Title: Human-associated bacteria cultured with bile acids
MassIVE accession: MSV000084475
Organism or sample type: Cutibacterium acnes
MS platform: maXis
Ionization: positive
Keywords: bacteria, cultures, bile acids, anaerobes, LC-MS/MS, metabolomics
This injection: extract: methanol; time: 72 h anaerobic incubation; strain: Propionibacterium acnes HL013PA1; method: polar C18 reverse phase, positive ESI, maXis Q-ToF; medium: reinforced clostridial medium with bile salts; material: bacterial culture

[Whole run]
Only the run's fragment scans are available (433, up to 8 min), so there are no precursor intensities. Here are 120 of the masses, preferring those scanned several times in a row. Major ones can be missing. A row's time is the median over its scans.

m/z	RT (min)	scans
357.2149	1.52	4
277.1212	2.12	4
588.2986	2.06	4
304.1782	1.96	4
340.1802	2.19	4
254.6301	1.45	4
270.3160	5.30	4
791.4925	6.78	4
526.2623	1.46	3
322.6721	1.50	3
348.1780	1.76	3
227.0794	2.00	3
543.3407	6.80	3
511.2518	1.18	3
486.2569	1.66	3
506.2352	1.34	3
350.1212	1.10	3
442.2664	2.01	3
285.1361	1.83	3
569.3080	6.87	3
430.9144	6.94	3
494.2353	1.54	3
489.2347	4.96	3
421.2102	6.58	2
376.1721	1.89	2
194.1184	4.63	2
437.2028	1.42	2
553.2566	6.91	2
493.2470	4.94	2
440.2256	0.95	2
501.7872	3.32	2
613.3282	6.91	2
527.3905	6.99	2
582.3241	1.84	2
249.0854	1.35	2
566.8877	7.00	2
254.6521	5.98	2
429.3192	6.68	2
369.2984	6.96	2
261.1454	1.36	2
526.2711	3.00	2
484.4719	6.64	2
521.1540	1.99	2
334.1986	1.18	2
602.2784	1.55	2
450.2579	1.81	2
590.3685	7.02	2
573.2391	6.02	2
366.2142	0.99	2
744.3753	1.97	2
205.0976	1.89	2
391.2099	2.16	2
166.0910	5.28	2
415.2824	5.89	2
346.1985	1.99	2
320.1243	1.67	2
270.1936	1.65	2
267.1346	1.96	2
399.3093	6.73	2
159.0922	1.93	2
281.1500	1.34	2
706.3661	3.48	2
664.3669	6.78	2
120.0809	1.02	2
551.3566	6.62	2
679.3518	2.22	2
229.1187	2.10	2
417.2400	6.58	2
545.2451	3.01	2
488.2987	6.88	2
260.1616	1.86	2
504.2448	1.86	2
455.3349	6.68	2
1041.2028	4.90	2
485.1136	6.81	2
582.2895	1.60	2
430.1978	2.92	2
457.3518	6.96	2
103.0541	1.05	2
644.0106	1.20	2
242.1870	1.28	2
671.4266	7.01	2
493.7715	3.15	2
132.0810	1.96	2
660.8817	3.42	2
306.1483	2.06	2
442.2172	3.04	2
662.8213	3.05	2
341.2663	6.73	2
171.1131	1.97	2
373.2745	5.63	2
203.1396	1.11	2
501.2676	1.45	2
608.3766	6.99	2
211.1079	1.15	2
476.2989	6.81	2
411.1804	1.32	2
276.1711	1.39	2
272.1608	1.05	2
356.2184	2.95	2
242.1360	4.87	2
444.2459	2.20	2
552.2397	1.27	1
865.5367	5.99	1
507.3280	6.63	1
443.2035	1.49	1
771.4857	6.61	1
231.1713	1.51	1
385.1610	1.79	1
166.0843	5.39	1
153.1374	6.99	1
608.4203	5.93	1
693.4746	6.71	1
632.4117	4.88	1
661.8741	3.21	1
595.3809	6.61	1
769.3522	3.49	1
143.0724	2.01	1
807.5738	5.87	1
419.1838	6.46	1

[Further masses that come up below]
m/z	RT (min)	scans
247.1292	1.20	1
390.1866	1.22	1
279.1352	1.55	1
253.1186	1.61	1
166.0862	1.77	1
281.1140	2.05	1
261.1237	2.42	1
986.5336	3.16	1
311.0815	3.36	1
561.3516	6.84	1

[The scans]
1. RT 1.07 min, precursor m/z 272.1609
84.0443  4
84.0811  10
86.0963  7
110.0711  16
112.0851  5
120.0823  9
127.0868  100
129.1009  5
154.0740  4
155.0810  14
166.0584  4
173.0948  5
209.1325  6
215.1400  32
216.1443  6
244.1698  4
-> [M+H]+ of C12H21N3O4; a weak lead is Gly-Pro-Val, CC(C)C(NC(=O)C1CCCN1C(=O)CN)C(=O)O or something close to it. Estimated probability 0.64.
Fragment ions:
  215.1400: C10H19N2O3+ (C2H3NO lost)
  155.0810: C7H11N2O2+
  127.0868: C6H11N2O+
  110.0711: C5H8N3+
  86.0963: C5H12N+
  84.0811: C5H10N+
  84.0443: C4H6NO+

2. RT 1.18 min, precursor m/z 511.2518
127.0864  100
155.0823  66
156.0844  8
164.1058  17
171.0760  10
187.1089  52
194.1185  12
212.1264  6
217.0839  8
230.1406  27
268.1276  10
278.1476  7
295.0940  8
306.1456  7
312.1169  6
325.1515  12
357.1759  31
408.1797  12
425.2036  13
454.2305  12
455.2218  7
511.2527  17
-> [M+H]+ of C22H34N6O8; a weak lead is CC(NC(=O)C1CCCN1C(=O)CNC(=O)C1CC(O)CN1C(=O)C1CCCN1C(=O)CN)C(=O)O or something close to it. Estimated probability 0.69.
Fragment ions:
  511.2527: precursor
  454.2305: C20H32N5O7+ (C2H3NO lost)
  425.2036: C19H29N4O7+ (C3H6N2O lost)
  357.1759: C15H25N4O6+
  325.1515: C14H21N4O5+
  306.1456: C15H20N3O4+
  295.0940: C13H15N2O6+
  230.1406: C12H16N5+
  217.0839: C9H9N6O+
  194.1185: C11H16NO2+
  171.0760: C7H11N2O3+
  164.1058: C8H12N4+•
  155.0823: C7H11N2O2+
  127.0864: C6H11N2O+

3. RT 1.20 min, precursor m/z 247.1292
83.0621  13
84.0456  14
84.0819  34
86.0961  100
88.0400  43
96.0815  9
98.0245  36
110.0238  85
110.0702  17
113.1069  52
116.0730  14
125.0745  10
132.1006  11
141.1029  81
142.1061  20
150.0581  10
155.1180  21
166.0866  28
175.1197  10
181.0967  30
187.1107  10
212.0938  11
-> [M+H]+ of C10H18N2O5; a weak lead is aspartylleucine, CC(C)CC(NC(=O)C(N)CC(=O)O)C(=O)O or something close to it. Estimated probability 0.57.
Fragment ions:
  181.0967: C9H13N2O2+
  166.0866: C9H12NO2+
  155.1180: C8H15N2O+ (C2H4O4 lost)
  141.1029: C7H13N2O+
  113.1069: C6H13N2+
  110.0238: C5H4NO2+
  98.0245: C4H4NO2+
  96.0815: C6H10N+
  88.0400: C3H6NO2+
  86.0961: C5H12N+

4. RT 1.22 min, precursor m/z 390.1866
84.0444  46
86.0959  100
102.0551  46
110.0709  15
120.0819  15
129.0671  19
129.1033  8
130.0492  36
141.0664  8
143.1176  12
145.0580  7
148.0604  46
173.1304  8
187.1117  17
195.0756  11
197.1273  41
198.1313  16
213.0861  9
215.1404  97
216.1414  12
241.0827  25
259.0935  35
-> [M+H]+ of C16H27N3O8; a weak lead is Glu-Leu-Glu, CC(C)CC(NC(=O)C(N)CCC(=O)O)C(=O)NC(CCC(=O)O)C(=O)O or something close to it. Estimated probability 0.59. Likely class: Polypeptides.
Fragment ions:
  259.0935: C10H15N2O6+
  241.0827: C10H13N2O5+
  215.1404: C13H17N3+•
  213.0861: C9H13N2O4+
  197.1273: C10H17N2O2+
  195.0756: C9H11N2O3+
  187.1117: C13H15O+
  148.0604: C5H10NO4+
  143.1176: C7H15N2O+
  141.0664: C6H9N2O2+
  130.0492: C5H8NO3+
  110.0709: C5H8N3+
  102.0551: C4H8NO2+
  86.0959: C5H12N+
  84.0444: C4H6NO+

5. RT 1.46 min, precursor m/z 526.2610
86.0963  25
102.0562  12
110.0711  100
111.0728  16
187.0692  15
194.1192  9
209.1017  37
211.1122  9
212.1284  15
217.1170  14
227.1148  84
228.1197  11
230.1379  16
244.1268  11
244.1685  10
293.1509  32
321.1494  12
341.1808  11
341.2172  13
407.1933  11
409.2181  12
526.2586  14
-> Likely formula C22H35N7O8 ([M+H]+, ion C22H36N7O8+). Estimated probability 0.91. Likely class: Polypeptides.
Candidates for C22H35N7O8 [M+H]+, with the chance of each:
  CC(C)CC(NC(=O)CNC(=O)C(N)CCC(=O)O)C(=O)NC(Cc1cnc[nH]1)C(=O)NC(C)C(=O)O 0.12
  something else 0.88
Fragment ions:
  526.2586: precursor
  409.2181: C18H29N6O5+
  407.1933: C19H27N4O6+
  341.1808: C15H25N4O5+
  293.1509: C15H21N2O4+
  244.1685: C16H22NO+
  244.1268: C8H16N6O3+•
  230.1379: C11H20NO4+
  227.1148: C9H15N4O3+
  212.1284: C11H18NO3+
  211.1122: C15H15O+
  209.1017: C8H17O6+
  187.0692: C5H9N5O3+•
  110.0711: C5H8N3+
  86.0963: C5H12N+

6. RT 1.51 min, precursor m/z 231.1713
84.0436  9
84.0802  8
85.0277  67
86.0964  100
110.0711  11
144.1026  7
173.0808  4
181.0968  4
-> [M+H]+ of C11H22N2O3; a weak lead is ValylIsoleucine, CCC(C)C(NC(=O)C(N)C(C)C)C(=O)O or something close to it. Estimated probability 0.59.
Fragment ions:
  144.1026: C7H14NO2+ (C4H9NO lost)
  86.0964: C5H12N+
  85.0277: C4H5O2+
  84.0802: C5H10N+
  84.0436: C4H6NO+

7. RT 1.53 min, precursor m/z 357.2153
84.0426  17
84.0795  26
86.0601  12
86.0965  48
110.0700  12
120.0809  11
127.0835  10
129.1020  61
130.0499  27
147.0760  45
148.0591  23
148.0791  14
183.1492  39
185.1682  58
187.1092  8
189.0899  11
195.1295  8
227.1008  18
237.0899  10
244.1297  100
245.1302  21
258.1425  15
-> Likely formula C16H28N4O5 ([M+H]+, ion C16H29N4O5+). Estimated probability 0.96.
Candidates for C16H28N4O5 [M+H]+, with the chance of each:
  Leu-Pro-Gln, CC(C)CC(N)C(=O)N1CCCC1C(=O)NC(CCC(N)=O)C(=O)O 0.19
  Ile-Pro-Gln, CCC(C)C(N)C(=O)N1CCCC1C(=O)NC(CCC(N)=O)C(=O)O 0.15
  something else 0.66
Fragment ions:
  244.1297: C10H18N3O4+
  183.1492: C10H19N2O+
  147.0760: C5H11N2O3+
  130.0499: C5H8NO3+
  129.1020: C6H13N2O+
  120.0809: C8H10N+
  86.0965: C5H12N+
  86.0601: C4H8NO+

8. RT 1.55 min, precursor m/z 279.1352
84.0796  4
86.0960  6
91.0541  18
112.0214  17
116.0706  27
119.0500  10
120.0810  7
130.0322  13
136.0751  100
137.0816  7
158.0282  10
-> [M+H]+ of C14H18N2O4: tyrosyl-proline, NC(Cc1ccc(O)cc1)C(=O)N1CCCC1C(=O)O, or an isomer much like it. Estimated probability 0.93.
Fragment ions:
  137.0816: C5H13O4+
  136.0751: C8H10NO+
  120.0810: C8H10N+
  119.0500: C8H7O+
  116.0706: C5H10NO2+
  91.0541: C7H7+
  86.0960: C5H12N+

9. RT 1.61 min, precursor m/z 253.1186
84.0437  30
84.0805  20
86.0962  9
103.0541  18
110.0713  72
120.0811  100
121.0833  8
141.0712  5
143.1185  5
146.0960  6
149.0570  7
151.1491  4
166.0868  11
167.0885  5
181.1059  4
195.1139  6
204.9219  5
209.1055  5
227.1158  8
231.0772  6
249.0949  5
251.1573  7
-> [M+H]+ of C12H16N2O4; a weak lead is Ser-phe, NC(CO)C(=O)NC(Cc1ccccc1)C(=O)O or something close to it. Estimated probability 0.69.
Candidates for C12H16N2O4 [M+H]+, with the chance of each:
  Ser-phe, NC(CO)C(=O)NC(Cc1ccccc1)C(=O)O 0.27
  H-Phe-Ser-OH, NC(Cc1ccccc1)C(=O)NC(CO)C(=O)O 0.05
  something else 0.68
Fragment ions:
  195.1139: C10H15N2O2+ (C2H2O2 lost)
  166.0868: C9H12NO2+ (C3H5NO2 lost)
  146.0960: C10H12N+
  120.0811: C8H10N+
  103.0541: C8H7+
  86.0962: C5H12N+
  84.0805: C5H10N+
  84.0437: C4H6NO+

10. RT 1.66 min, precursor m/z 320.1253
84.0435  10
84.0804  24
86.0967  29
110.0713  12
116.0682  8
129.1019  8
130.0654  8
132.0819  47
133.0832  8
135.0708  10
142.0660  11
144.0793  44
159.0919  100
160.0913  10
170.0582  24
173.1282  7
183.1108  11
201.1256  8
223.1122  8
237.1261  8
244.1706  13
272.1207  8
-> Likely Tryptophyl-Aspartate, NC(Cc1c[nH]c2ccccc12)C(=O)NC(CC(=O)O)C(=O)O or a close isomer (C15H17N3O5, [M+H]+). Estimated probability 0.72.
Fragment ions:
  170.0582: C8H10O4+•
  159.0919: C10H11N2+
  142.0660: C10H8N+
  130.0654: C9H8N+
  129.1019: C6H13N2O+
  110.0713: C5H8N3+
  86.0967: C5H12N+
  84.0804: C5H10N+
  84.0435: C4H6NO+

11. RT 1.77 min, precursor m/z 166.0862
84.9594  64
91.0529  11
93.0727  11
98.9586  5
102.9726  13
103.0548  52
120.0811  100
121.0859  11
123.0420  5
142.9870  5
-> Likely Phenylalanine, NC(Cc1ccccc1)C(=O)O (C9H11NO2, [M+H]+). This scan alone may not settle the call. Estimated probability 0.85.
Candidates for C9H11NO2 [M+H]+, with the chance of each:
  Phenylalanine, NC(Cc1ccccc1)C(=O)O 0.85
  something else 0.15
Fragment ions:
  120.0811: C8H10N+ phenylalanine immonium
  103.0548: C8H7+ (CH5NO2 lost)

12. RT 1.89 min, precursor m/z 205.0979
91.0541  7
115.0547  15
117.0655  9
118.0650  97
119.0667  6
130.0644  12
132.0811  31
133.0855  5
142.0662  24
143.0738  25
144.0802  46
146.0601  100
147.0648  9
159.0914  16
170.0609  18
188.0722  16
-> [M+H]+ of Tryptophan (C11H12N2O2); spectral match. NC(Cc1c[nH]c2ccccc12)C(=O)O.
Fragment ions:
  170.0609: C11H8NO+ (H2O + NH3 lost)
  159.0914: C10H11N2+ tryptophan immonium
  146.0601: C9H8NO+ (C2H5NO lost)
  144.0802: C10H10N+ (CH3NO2 lost)
  143.0738: C10H9N+•
  132.0811: C9H10N+ (*Cc1c[nH]c2ccccc12)
  130.0644: C9H8N+ indolylmethyl (quinolinium)
  118.0650: C8H8N+ (*c1c[nH]c2ccccc12)
  117.0655: C4H9N2O2+ (C7H4 lost)
  115.0547: C9H7+ (C2H6N2O2 lost)
  91.0541: C7H7+

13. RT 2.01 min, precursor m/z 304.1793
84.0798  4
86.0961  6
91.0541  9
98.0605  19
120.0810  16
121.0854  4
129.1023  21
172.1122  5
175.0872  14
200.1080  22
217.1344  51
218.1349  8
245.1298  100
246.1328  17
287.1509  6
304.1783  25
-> Likely N=C(N)NCCCC1NC(=O)C(Cc2ccccc2)NC1=O or a close isomer (C15H21N5O2, [M+H]+). Estimated probability 0.74.
Fragment ions:
  304.1783: precursor
  287.1509: C15H19N4O2+ (NH3 lost)
  245.1298: C14H17N2O2+ (CH5N3 lost)
  217.1344: C13H17N2O+ (C2H5N3O lost)
  200.1080: C13H14NO+
  175.0872: C10H11N2O+
  172.1122: C12H14N+
  129.1023: C6H13N2O+
  120.0810: C8H10N+
  98.0605: C5H8NO+
  91.0541: C7H7+
  86.0961: C5H12N+
  84.0798: C5H10N+

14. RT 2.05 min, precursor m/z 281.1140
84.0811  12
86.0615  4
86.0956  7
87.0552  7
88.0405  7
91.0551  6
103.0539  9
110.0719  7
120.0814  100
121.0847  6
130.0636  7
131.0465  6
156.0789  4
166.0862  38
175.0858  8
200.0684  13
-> [M+H]+ of C13H16N2O5. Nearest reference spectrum Asp-Phe, NC(CC(=O)O)C(O)=NC(Cc1ccccc1)C(=O)O; the fit is partial, so an isomer is as likely.
Fragment ions:
  200.0684: C9H12O5+•
  175.0858: C10H11N2O+
  166.0862: C9H12NO2+
  120.0814: C8H10N+
  103.0539: C8H7+
  91.0551: C7H7+

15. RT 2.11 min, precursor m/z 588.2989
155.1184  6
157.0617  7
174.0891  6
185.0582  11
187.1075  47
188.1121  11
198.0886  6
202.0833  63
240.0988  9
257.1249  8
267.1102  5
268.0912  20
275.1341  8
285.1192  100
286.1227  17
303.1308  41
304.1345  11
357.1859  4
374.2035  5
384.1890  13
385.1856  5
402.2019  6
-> Likely formula C24H41N7O10 ([M+H]+, ion C24H42N7O10+). Estimated probability 0.95. Likely class: Carboxylic acids and derivatives.
Fragment ions:
  402.2019: C21H28N3O5+
  385.1856: C19H29O8+
  303.1308: C11H19N4O6+
  275.1341: C10H19N4O5+
  257.1249: C10H17N4O4+
  187.1075: C8H15N2O3+
  185.0582: C10H7N3O+•
  157.0617: C6H9N2O3+
  155.1184: C8H15N2O+

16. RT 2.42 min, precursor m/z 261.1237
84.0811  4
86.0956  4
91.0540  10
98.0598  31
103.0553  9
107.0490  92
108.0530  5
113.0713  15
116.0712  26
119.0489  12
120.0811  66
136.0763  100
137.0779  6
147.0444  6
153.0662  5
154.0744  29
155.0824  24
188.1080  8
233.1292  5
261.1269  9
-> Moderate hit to cyclo(tyrosyl-prolyl), O=C1C(Cc2ccc(O)cc2)N=C(O)C2CCCN12; C14H16N2O3 as [M+H]+. The formula is firmer than the structure.
Fragment ions:
  233.1292: C13H17N2O2+ (CO lost)
  188.1080: C12H14NO+ (C2H3NO2 lost)
  155.0824: C7H11N2O2+
  154.0744: C7H10N2O2+•
  153.0662: C7H9N2O2+
  147.0444: C9H7O2+
  136.0763: C8H10NO+
  119.0489: C8H7O+
  113.0713: C5H9N2O+
  107.0490: C7H7O+
  98.0598: C5H8NO+
  91.0540: C7H7+

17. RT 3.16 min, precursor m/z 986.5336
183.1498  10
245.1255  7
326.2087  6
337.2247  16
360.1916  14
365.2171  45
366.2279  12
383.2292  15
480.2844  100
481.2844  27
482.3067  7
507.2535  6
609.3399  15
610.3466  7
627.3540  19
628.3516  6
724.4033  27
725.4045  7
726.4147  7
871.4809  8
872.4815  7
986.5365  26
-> [M+H]+ of C51H71N9O11; a weak lead is CCC(C)C(NC(=O)C1CCCN1C(=O)CNC(=O)C1CCCN1C(=O)C(Cc1ccccc1)NC(=O)C1CCCN1C(=O)C(Cc1ccc(O)cc1)NC(=O)C(N)C(C)C)C(=O)N1CCCC1C(=O)O or something close to it. Estimated probability 0.51. Likely class: Carboxylic acids and derivatives.
Fragment ions:
  986.5365: precursor
  183.1498: C10H19N2O+

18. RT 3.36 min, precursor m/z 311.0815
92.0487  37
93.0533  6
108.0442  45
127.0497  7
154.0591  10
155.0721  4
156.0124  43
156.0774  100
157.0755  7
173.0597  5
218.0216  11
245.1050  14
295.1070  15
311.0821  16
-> Likely Sulfadimethoxine, COc1cc(NS(=O)(=O)c2ccc(N)cc2)nc(OC)n1 (C12H14N4O4S, [M+H]+). Estimated probability 0.76. Likely class: Benzene and substituted derivatives.
Candidates for C12H14N4O4S [M+H]+, with the chance of each:
  Sulfadimethoxine, COc1cc(NS(=O)(=O)c2ccc(N)cc2)nc(OC)n1 0.76
  sulphamoprine, COc1cc(OC)nc(NS(=O)(=O)c2ccc(N)cc2)n1 0.09
  Sulfadoxine, COc1ncnc(NS(=O)(=O)c2ccc(N)cc2)c1OC 0.05
  something else 0.10
Fragment ions:
  311.0821: precursor
  157.0755: C10H9N2+
  156.0774: C6H10N3O2+ (*Nc1cc(OC)nc(OC)n1)
  127.0497: C5H7N2O2+
  108.0442: C6H6NO+
  92.0487: C6H6N+ (*c1ccc(N)cc1)

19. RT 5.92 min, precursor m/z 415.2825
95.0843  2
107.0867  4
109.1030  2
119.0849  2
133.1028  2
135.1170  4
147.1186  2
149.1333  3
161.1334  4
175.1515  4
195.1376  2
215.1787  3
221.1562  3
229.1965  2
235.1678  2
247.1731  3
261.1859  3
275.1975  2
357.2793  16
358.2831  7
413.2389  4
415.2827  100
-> [M+Na]+ of C24H40O4: ChenoDeoxyCholic acid, CC(CCC(=O)O)C1CCC2C3C(O)CC4CC(O)CCC4(C)C3CCC12C, or an isomer much like it. Estimated probability 0.94.
Fragment ions:
  415.2827: precursor
  357.2793: C24H37O2+
  275.1975: C16H28NaO2+
  261.1859: C17H25O2+
  235.1678: C13H24NaO2+
  215.1787: C16H23+
  195.1376: C12H19O2+
  161.1334: C12H17+
  149.1333: C11H17+
  135.1170: C10H15+
  119.0849: C9H11+

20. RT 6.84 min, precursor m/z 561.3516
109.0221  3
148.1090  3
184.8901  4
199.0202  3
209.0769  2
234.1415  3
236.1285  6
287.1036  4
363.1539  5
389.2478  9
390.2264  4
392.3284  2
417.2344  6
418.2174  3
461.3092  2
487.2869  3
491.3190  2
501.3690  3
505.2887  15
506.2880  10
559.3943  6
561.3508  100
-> [M+Na]+ of C29H50N2O7; a weak lead is CCCCCCCCCCCCCCCC(=O)NC(CCC(=O)ON1C(=O)CCC1=O)C(=O)OC(C)(C)C or something close to it. Estimated probability 0.68.
Fragment ions:
  561.3508: precursor
  505.2887: C25H42N2NaO7+ (C4H8 lost)
  491.3190: C26H46NNaO6+•
  461.3092: C25H44NNaO5+•
  418.2174: C21H33NNaO6+
  417.2344: C21H34N2NaO5+
  392.3284: C26H43NNa+
  389.2478: C27H33O2+
  363.1539: C16H24N2NaO6+
  236.1285: C13H18NO3+
  234.1415: C18H18+•
  209.0769: C6H13N2O6+
  199.0202: C6H8NaO6+
  148.1090: C8H15NNa+

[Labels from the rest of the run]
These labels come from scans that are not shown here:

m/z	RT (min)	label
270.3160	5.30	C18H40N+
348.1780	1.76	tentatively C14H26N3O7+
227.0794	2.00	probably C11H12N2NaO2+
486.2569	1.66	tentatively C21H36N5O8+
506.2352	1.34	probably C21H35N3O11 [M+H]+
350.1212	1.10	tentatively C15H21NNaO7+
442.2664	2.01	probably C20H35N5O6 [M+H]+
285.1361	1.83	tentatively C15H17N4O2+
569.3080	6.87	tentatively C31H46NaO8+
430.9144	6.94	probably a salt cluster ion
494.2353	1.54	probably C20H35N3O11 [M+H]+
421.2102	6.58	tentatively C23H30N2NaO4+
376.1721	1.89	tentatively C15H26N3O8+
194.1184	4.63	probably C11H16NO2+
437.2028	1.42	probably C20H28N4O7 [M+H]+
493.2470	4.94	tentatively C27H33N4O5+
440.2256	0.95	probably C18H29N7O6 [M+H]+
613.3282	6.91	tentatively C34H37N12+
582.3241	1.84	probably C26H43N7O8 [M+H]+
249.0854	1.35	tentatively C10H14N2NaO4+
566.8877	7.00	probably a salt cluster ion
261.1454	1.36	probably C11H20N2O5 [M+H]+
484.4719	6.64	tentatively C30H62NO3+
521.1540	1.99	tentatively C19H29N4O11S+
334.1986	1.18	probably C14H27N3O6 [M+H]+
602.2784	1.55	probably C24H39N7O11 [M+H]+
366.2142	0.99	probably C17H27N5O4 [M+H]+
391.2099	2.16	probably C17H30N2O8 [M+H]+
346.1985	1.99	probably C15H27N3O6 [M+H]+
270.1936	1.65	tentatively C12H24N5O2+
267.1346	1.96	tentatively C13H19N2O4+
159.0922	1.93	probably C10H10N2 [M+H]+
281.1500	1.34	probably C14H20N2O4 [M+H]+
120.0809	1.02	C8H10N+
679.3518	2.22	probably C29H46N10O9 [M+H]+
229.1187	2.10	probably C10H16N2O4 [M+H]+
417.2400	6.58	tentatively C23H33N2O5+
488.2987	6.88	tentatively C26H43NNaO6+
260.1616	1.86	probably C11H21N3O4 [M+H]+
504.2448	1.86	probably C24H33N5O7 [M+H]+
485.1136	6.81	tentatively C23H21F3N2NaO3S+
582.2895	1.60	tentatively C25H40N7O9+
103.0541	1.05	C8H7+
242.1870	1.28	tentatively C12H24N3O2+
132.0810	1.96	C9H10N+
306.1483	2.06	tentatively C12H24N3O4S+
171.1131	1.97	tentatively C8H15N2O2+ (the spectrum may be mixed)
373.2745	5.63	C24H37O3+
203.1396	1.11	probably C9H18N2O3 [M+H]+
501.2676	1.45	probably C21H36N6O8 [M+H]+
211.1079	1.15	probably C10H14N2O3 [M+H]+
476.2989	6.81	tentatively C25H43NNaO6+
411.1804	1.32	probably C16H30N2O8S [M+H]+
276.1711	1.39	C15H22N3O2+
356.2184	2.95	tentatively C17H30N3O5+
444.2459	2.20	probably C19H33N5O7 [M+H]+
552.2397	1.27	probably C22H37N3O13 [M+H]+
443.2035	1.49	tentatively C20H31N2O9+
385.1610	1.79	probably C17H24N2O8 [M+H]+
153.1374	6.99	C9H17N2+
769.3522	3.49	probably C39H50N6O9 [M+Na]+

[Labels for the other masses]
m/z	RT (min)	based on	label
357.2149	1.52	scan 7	probably C16H28N4O5 [M+H]+
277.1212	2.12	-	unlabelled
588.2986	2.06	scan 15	probably C24H41N7O10 [M+H]+
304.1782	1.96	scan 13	likely N=C(N)NCCCC1NC(=O)C(Cc2ccccc2)NC1=O or an isomer, C15H21N5O2 [M+H]+
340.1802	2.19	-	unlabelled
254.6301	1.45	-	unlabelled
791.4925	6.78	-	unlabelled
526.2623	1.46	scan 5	probably C22H35N7O8 [M+H]+
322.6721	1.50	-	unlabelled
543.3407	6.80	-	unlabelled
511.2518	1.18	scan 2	tentatively CC(NC(=O)C1CCCN1C(=O)CNC(=O)C1CC(O)CN1C(=O)C1CCCN1C(=O)CN)C(=O)O or an isomer, C22H34N6O8 [M+H]+
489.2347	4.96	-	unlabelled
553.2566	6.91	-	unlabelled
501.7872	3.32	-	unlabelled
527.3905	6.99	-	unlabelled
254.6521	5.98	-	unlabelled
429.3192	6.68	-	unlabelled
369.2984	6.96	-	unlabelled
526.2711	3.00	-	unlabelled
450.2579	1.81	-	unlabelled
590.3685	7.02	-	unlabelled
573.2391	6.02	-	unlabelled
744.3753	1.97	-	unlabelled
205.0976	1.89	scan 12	putatively Tryptophan, C11H12N2O2 [M+H]+
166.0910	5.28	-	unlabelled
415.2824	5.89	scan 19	ChenoDeoxyCholic acid or an isomer, C24H40O4 [M+Na]+
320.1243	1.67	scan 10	likely Tryptophyl-Aspartate or an isomer, C15H17N3O5 [M+H]+
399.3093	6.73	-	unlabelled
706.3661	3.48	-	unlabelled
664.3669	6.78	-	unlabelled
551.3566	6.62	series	likely an ethoxylated polymer, in a series with steps of C2H4O
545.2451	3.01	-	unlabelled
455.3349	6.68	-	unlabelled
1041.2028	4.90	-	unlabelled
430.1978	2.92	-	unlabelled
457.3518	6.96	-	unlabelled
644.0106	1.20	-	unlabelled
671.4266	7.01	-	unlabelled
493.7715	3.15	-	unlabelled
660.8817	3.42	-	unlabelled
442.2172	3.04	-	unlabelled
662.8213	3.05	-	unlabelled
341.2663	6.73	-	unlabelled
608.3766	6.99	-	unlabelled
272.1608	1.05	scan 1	tentatively Gly-Pro-Val or an isomer, C12H21N3O4 [M+H]+
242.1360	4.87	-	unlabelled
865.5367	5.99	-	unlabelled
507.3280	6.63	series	likely an ethoxylated polymer, in a series with steps of C2H4O
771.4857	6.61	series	likely an ethoxylated polymer, in a series with steps of C2H4O
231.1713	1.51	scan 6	tentatively ValylIsoleucine or an isomer, C11H22N2O3 [M+H]+
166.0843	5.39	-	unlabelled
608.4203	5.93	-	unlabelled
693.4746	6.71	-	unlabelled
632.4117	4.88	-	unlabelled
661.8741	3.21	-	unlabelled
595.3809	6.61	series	likely an ethoxylated polymer, in a series with steps of C2H4O
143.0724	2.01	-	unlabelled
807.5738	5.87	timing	probably [2M+Na]+ of the molecule that gives 415.2824 (ChenoDeoxyCholic acid or an isomer)
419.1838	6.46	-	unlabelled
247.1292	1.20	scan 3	tentatively aspartylleucine or an isomer, C10H18N2O5 [M+H]+
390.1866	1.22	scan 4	tentatively Glu-Leu-Glu or an isomer, C16H27N3O8 [M+H]+
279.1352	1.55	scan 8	tyrosyl-proline or an isomer, C14H18N2O4 [M+H]+
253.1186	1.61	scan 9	tentatively Ser-phe or an isomer, C12H16N2O4 [M+H]+
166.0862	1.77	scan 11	likely Phenylalanine, C9H11NO2 [M+H]+
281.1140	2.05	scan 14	tentatively Asp-Phe or an isomer, C13H16N2O5 [M+H]+
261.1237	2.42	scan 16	tentatively cyclo(tyrosyl-prolyl) or an isomer, C14H16N2O3 [M+H]+
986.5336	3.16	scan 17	tentatively CCC(C)C(NC(=O)C1CCCN1C(=O)CNC(=O)C1CCCN1C(=O)C(Cc1ccccc1)NC(=O)C1CCCN1C(=O)C(Cc1ccc(O)cc1)NC(=O)C(N)C(C)C)C(=O)N1CCCC1C(=O)O or an isomer, C51H71N9O11 [M+H]+
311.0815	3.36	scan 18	likely Sulfadimethoxine, C12H14N4O4S [M+H]+, often an added standard
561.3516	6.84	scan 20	tentatively CCCCCCCCCCCCCCCC(=O)NC(CCC(=O)ON1C(=O)CCC1=O)C(=O)OC(C)(C)C or an isomer, C29H50N2O7 [M+Na]+

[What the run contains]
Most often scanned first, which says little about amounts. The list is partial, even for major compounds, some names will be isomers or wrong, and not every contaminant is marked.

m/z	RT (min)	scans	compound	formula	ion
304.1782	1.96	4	likely N=C(N)NCCCC1NC(=O)C(Cc2ccccc2)NC1=O or an isomer	C15H21N5O2	[M+H]+
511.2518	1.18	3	tentatively CC(NC(=O)C1CCCN1C(=O)CNC(=O)C1CC(O)CN1C(=O)C1CCCN1C(=O)CN)C(=O)O or an isomer	C22H34N6O8	[M+H]+
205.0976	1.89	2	putatively Tryptophan	C11H12N2O2	[M+H]+
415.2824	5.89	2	ChenoDeoxyCholic acid or an isomer	C24H40O4	[M+Na]+
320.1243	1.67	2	likely Tryptophyl-Aspartate or an isomer	C15H17N3O5	[M+H]+
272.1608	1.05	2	tentatively Gly-Pro-Val or an isomer	C12H21N3O4	[M+H]+
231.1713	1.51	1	tentatively ValylIsoleucine or an isomer	C11H22N2O3	[M+H]+
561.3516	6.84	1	tentatively CCCCCCCCCCCCCCCC(=O)NC(CCC(=O)ON1C(=O)CCC1=O)C(=O)OC(C)(C)C or an isomer	C29H50N2O7	[M+Na]+
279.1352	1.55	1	tyrosyl-proline or an isomer	C14H18N2O4	[M+H]+
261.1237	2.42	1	tentatively cyclo(tyrosyl-prolyl) or an isomer	C14H16N2O3	[M+H]+
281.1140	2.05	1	tentatively Asp-Phe or an isomer	C13H16N2O5	[M+H]+
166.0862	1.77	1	likely Phenylalanine	C9H11NO2	[M+H]+
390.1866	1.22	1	tentatively Glu-Leu-Glu or an isomer	C16H27N3O8	[M+H]+
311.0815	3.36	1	likely Sulfadimethoxine, often an added standard	C12H14N4O4S	[M+H]+
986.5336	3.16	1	tentatively CCC(C)C(NC(=O)C1CCCN1C(=O)CNC(=O)C1CCCN1C(=O)C(Cc1ccccc1)NC(=O)C1CCCN1C(=O)C(Cc1ccc(O)cc1)NC(=O)C(N)C(C)C)C(=O)N1CCCC1C(=O)O or an isomer	C51H71N9O11	[M+H]+
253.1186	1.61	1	tentatively Ser-phe or an isomer	C12H16N2O4	[M+H]+
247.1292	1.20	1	tentatively aspartylleucine or an isomer	C10H18N2O5	[M+H]+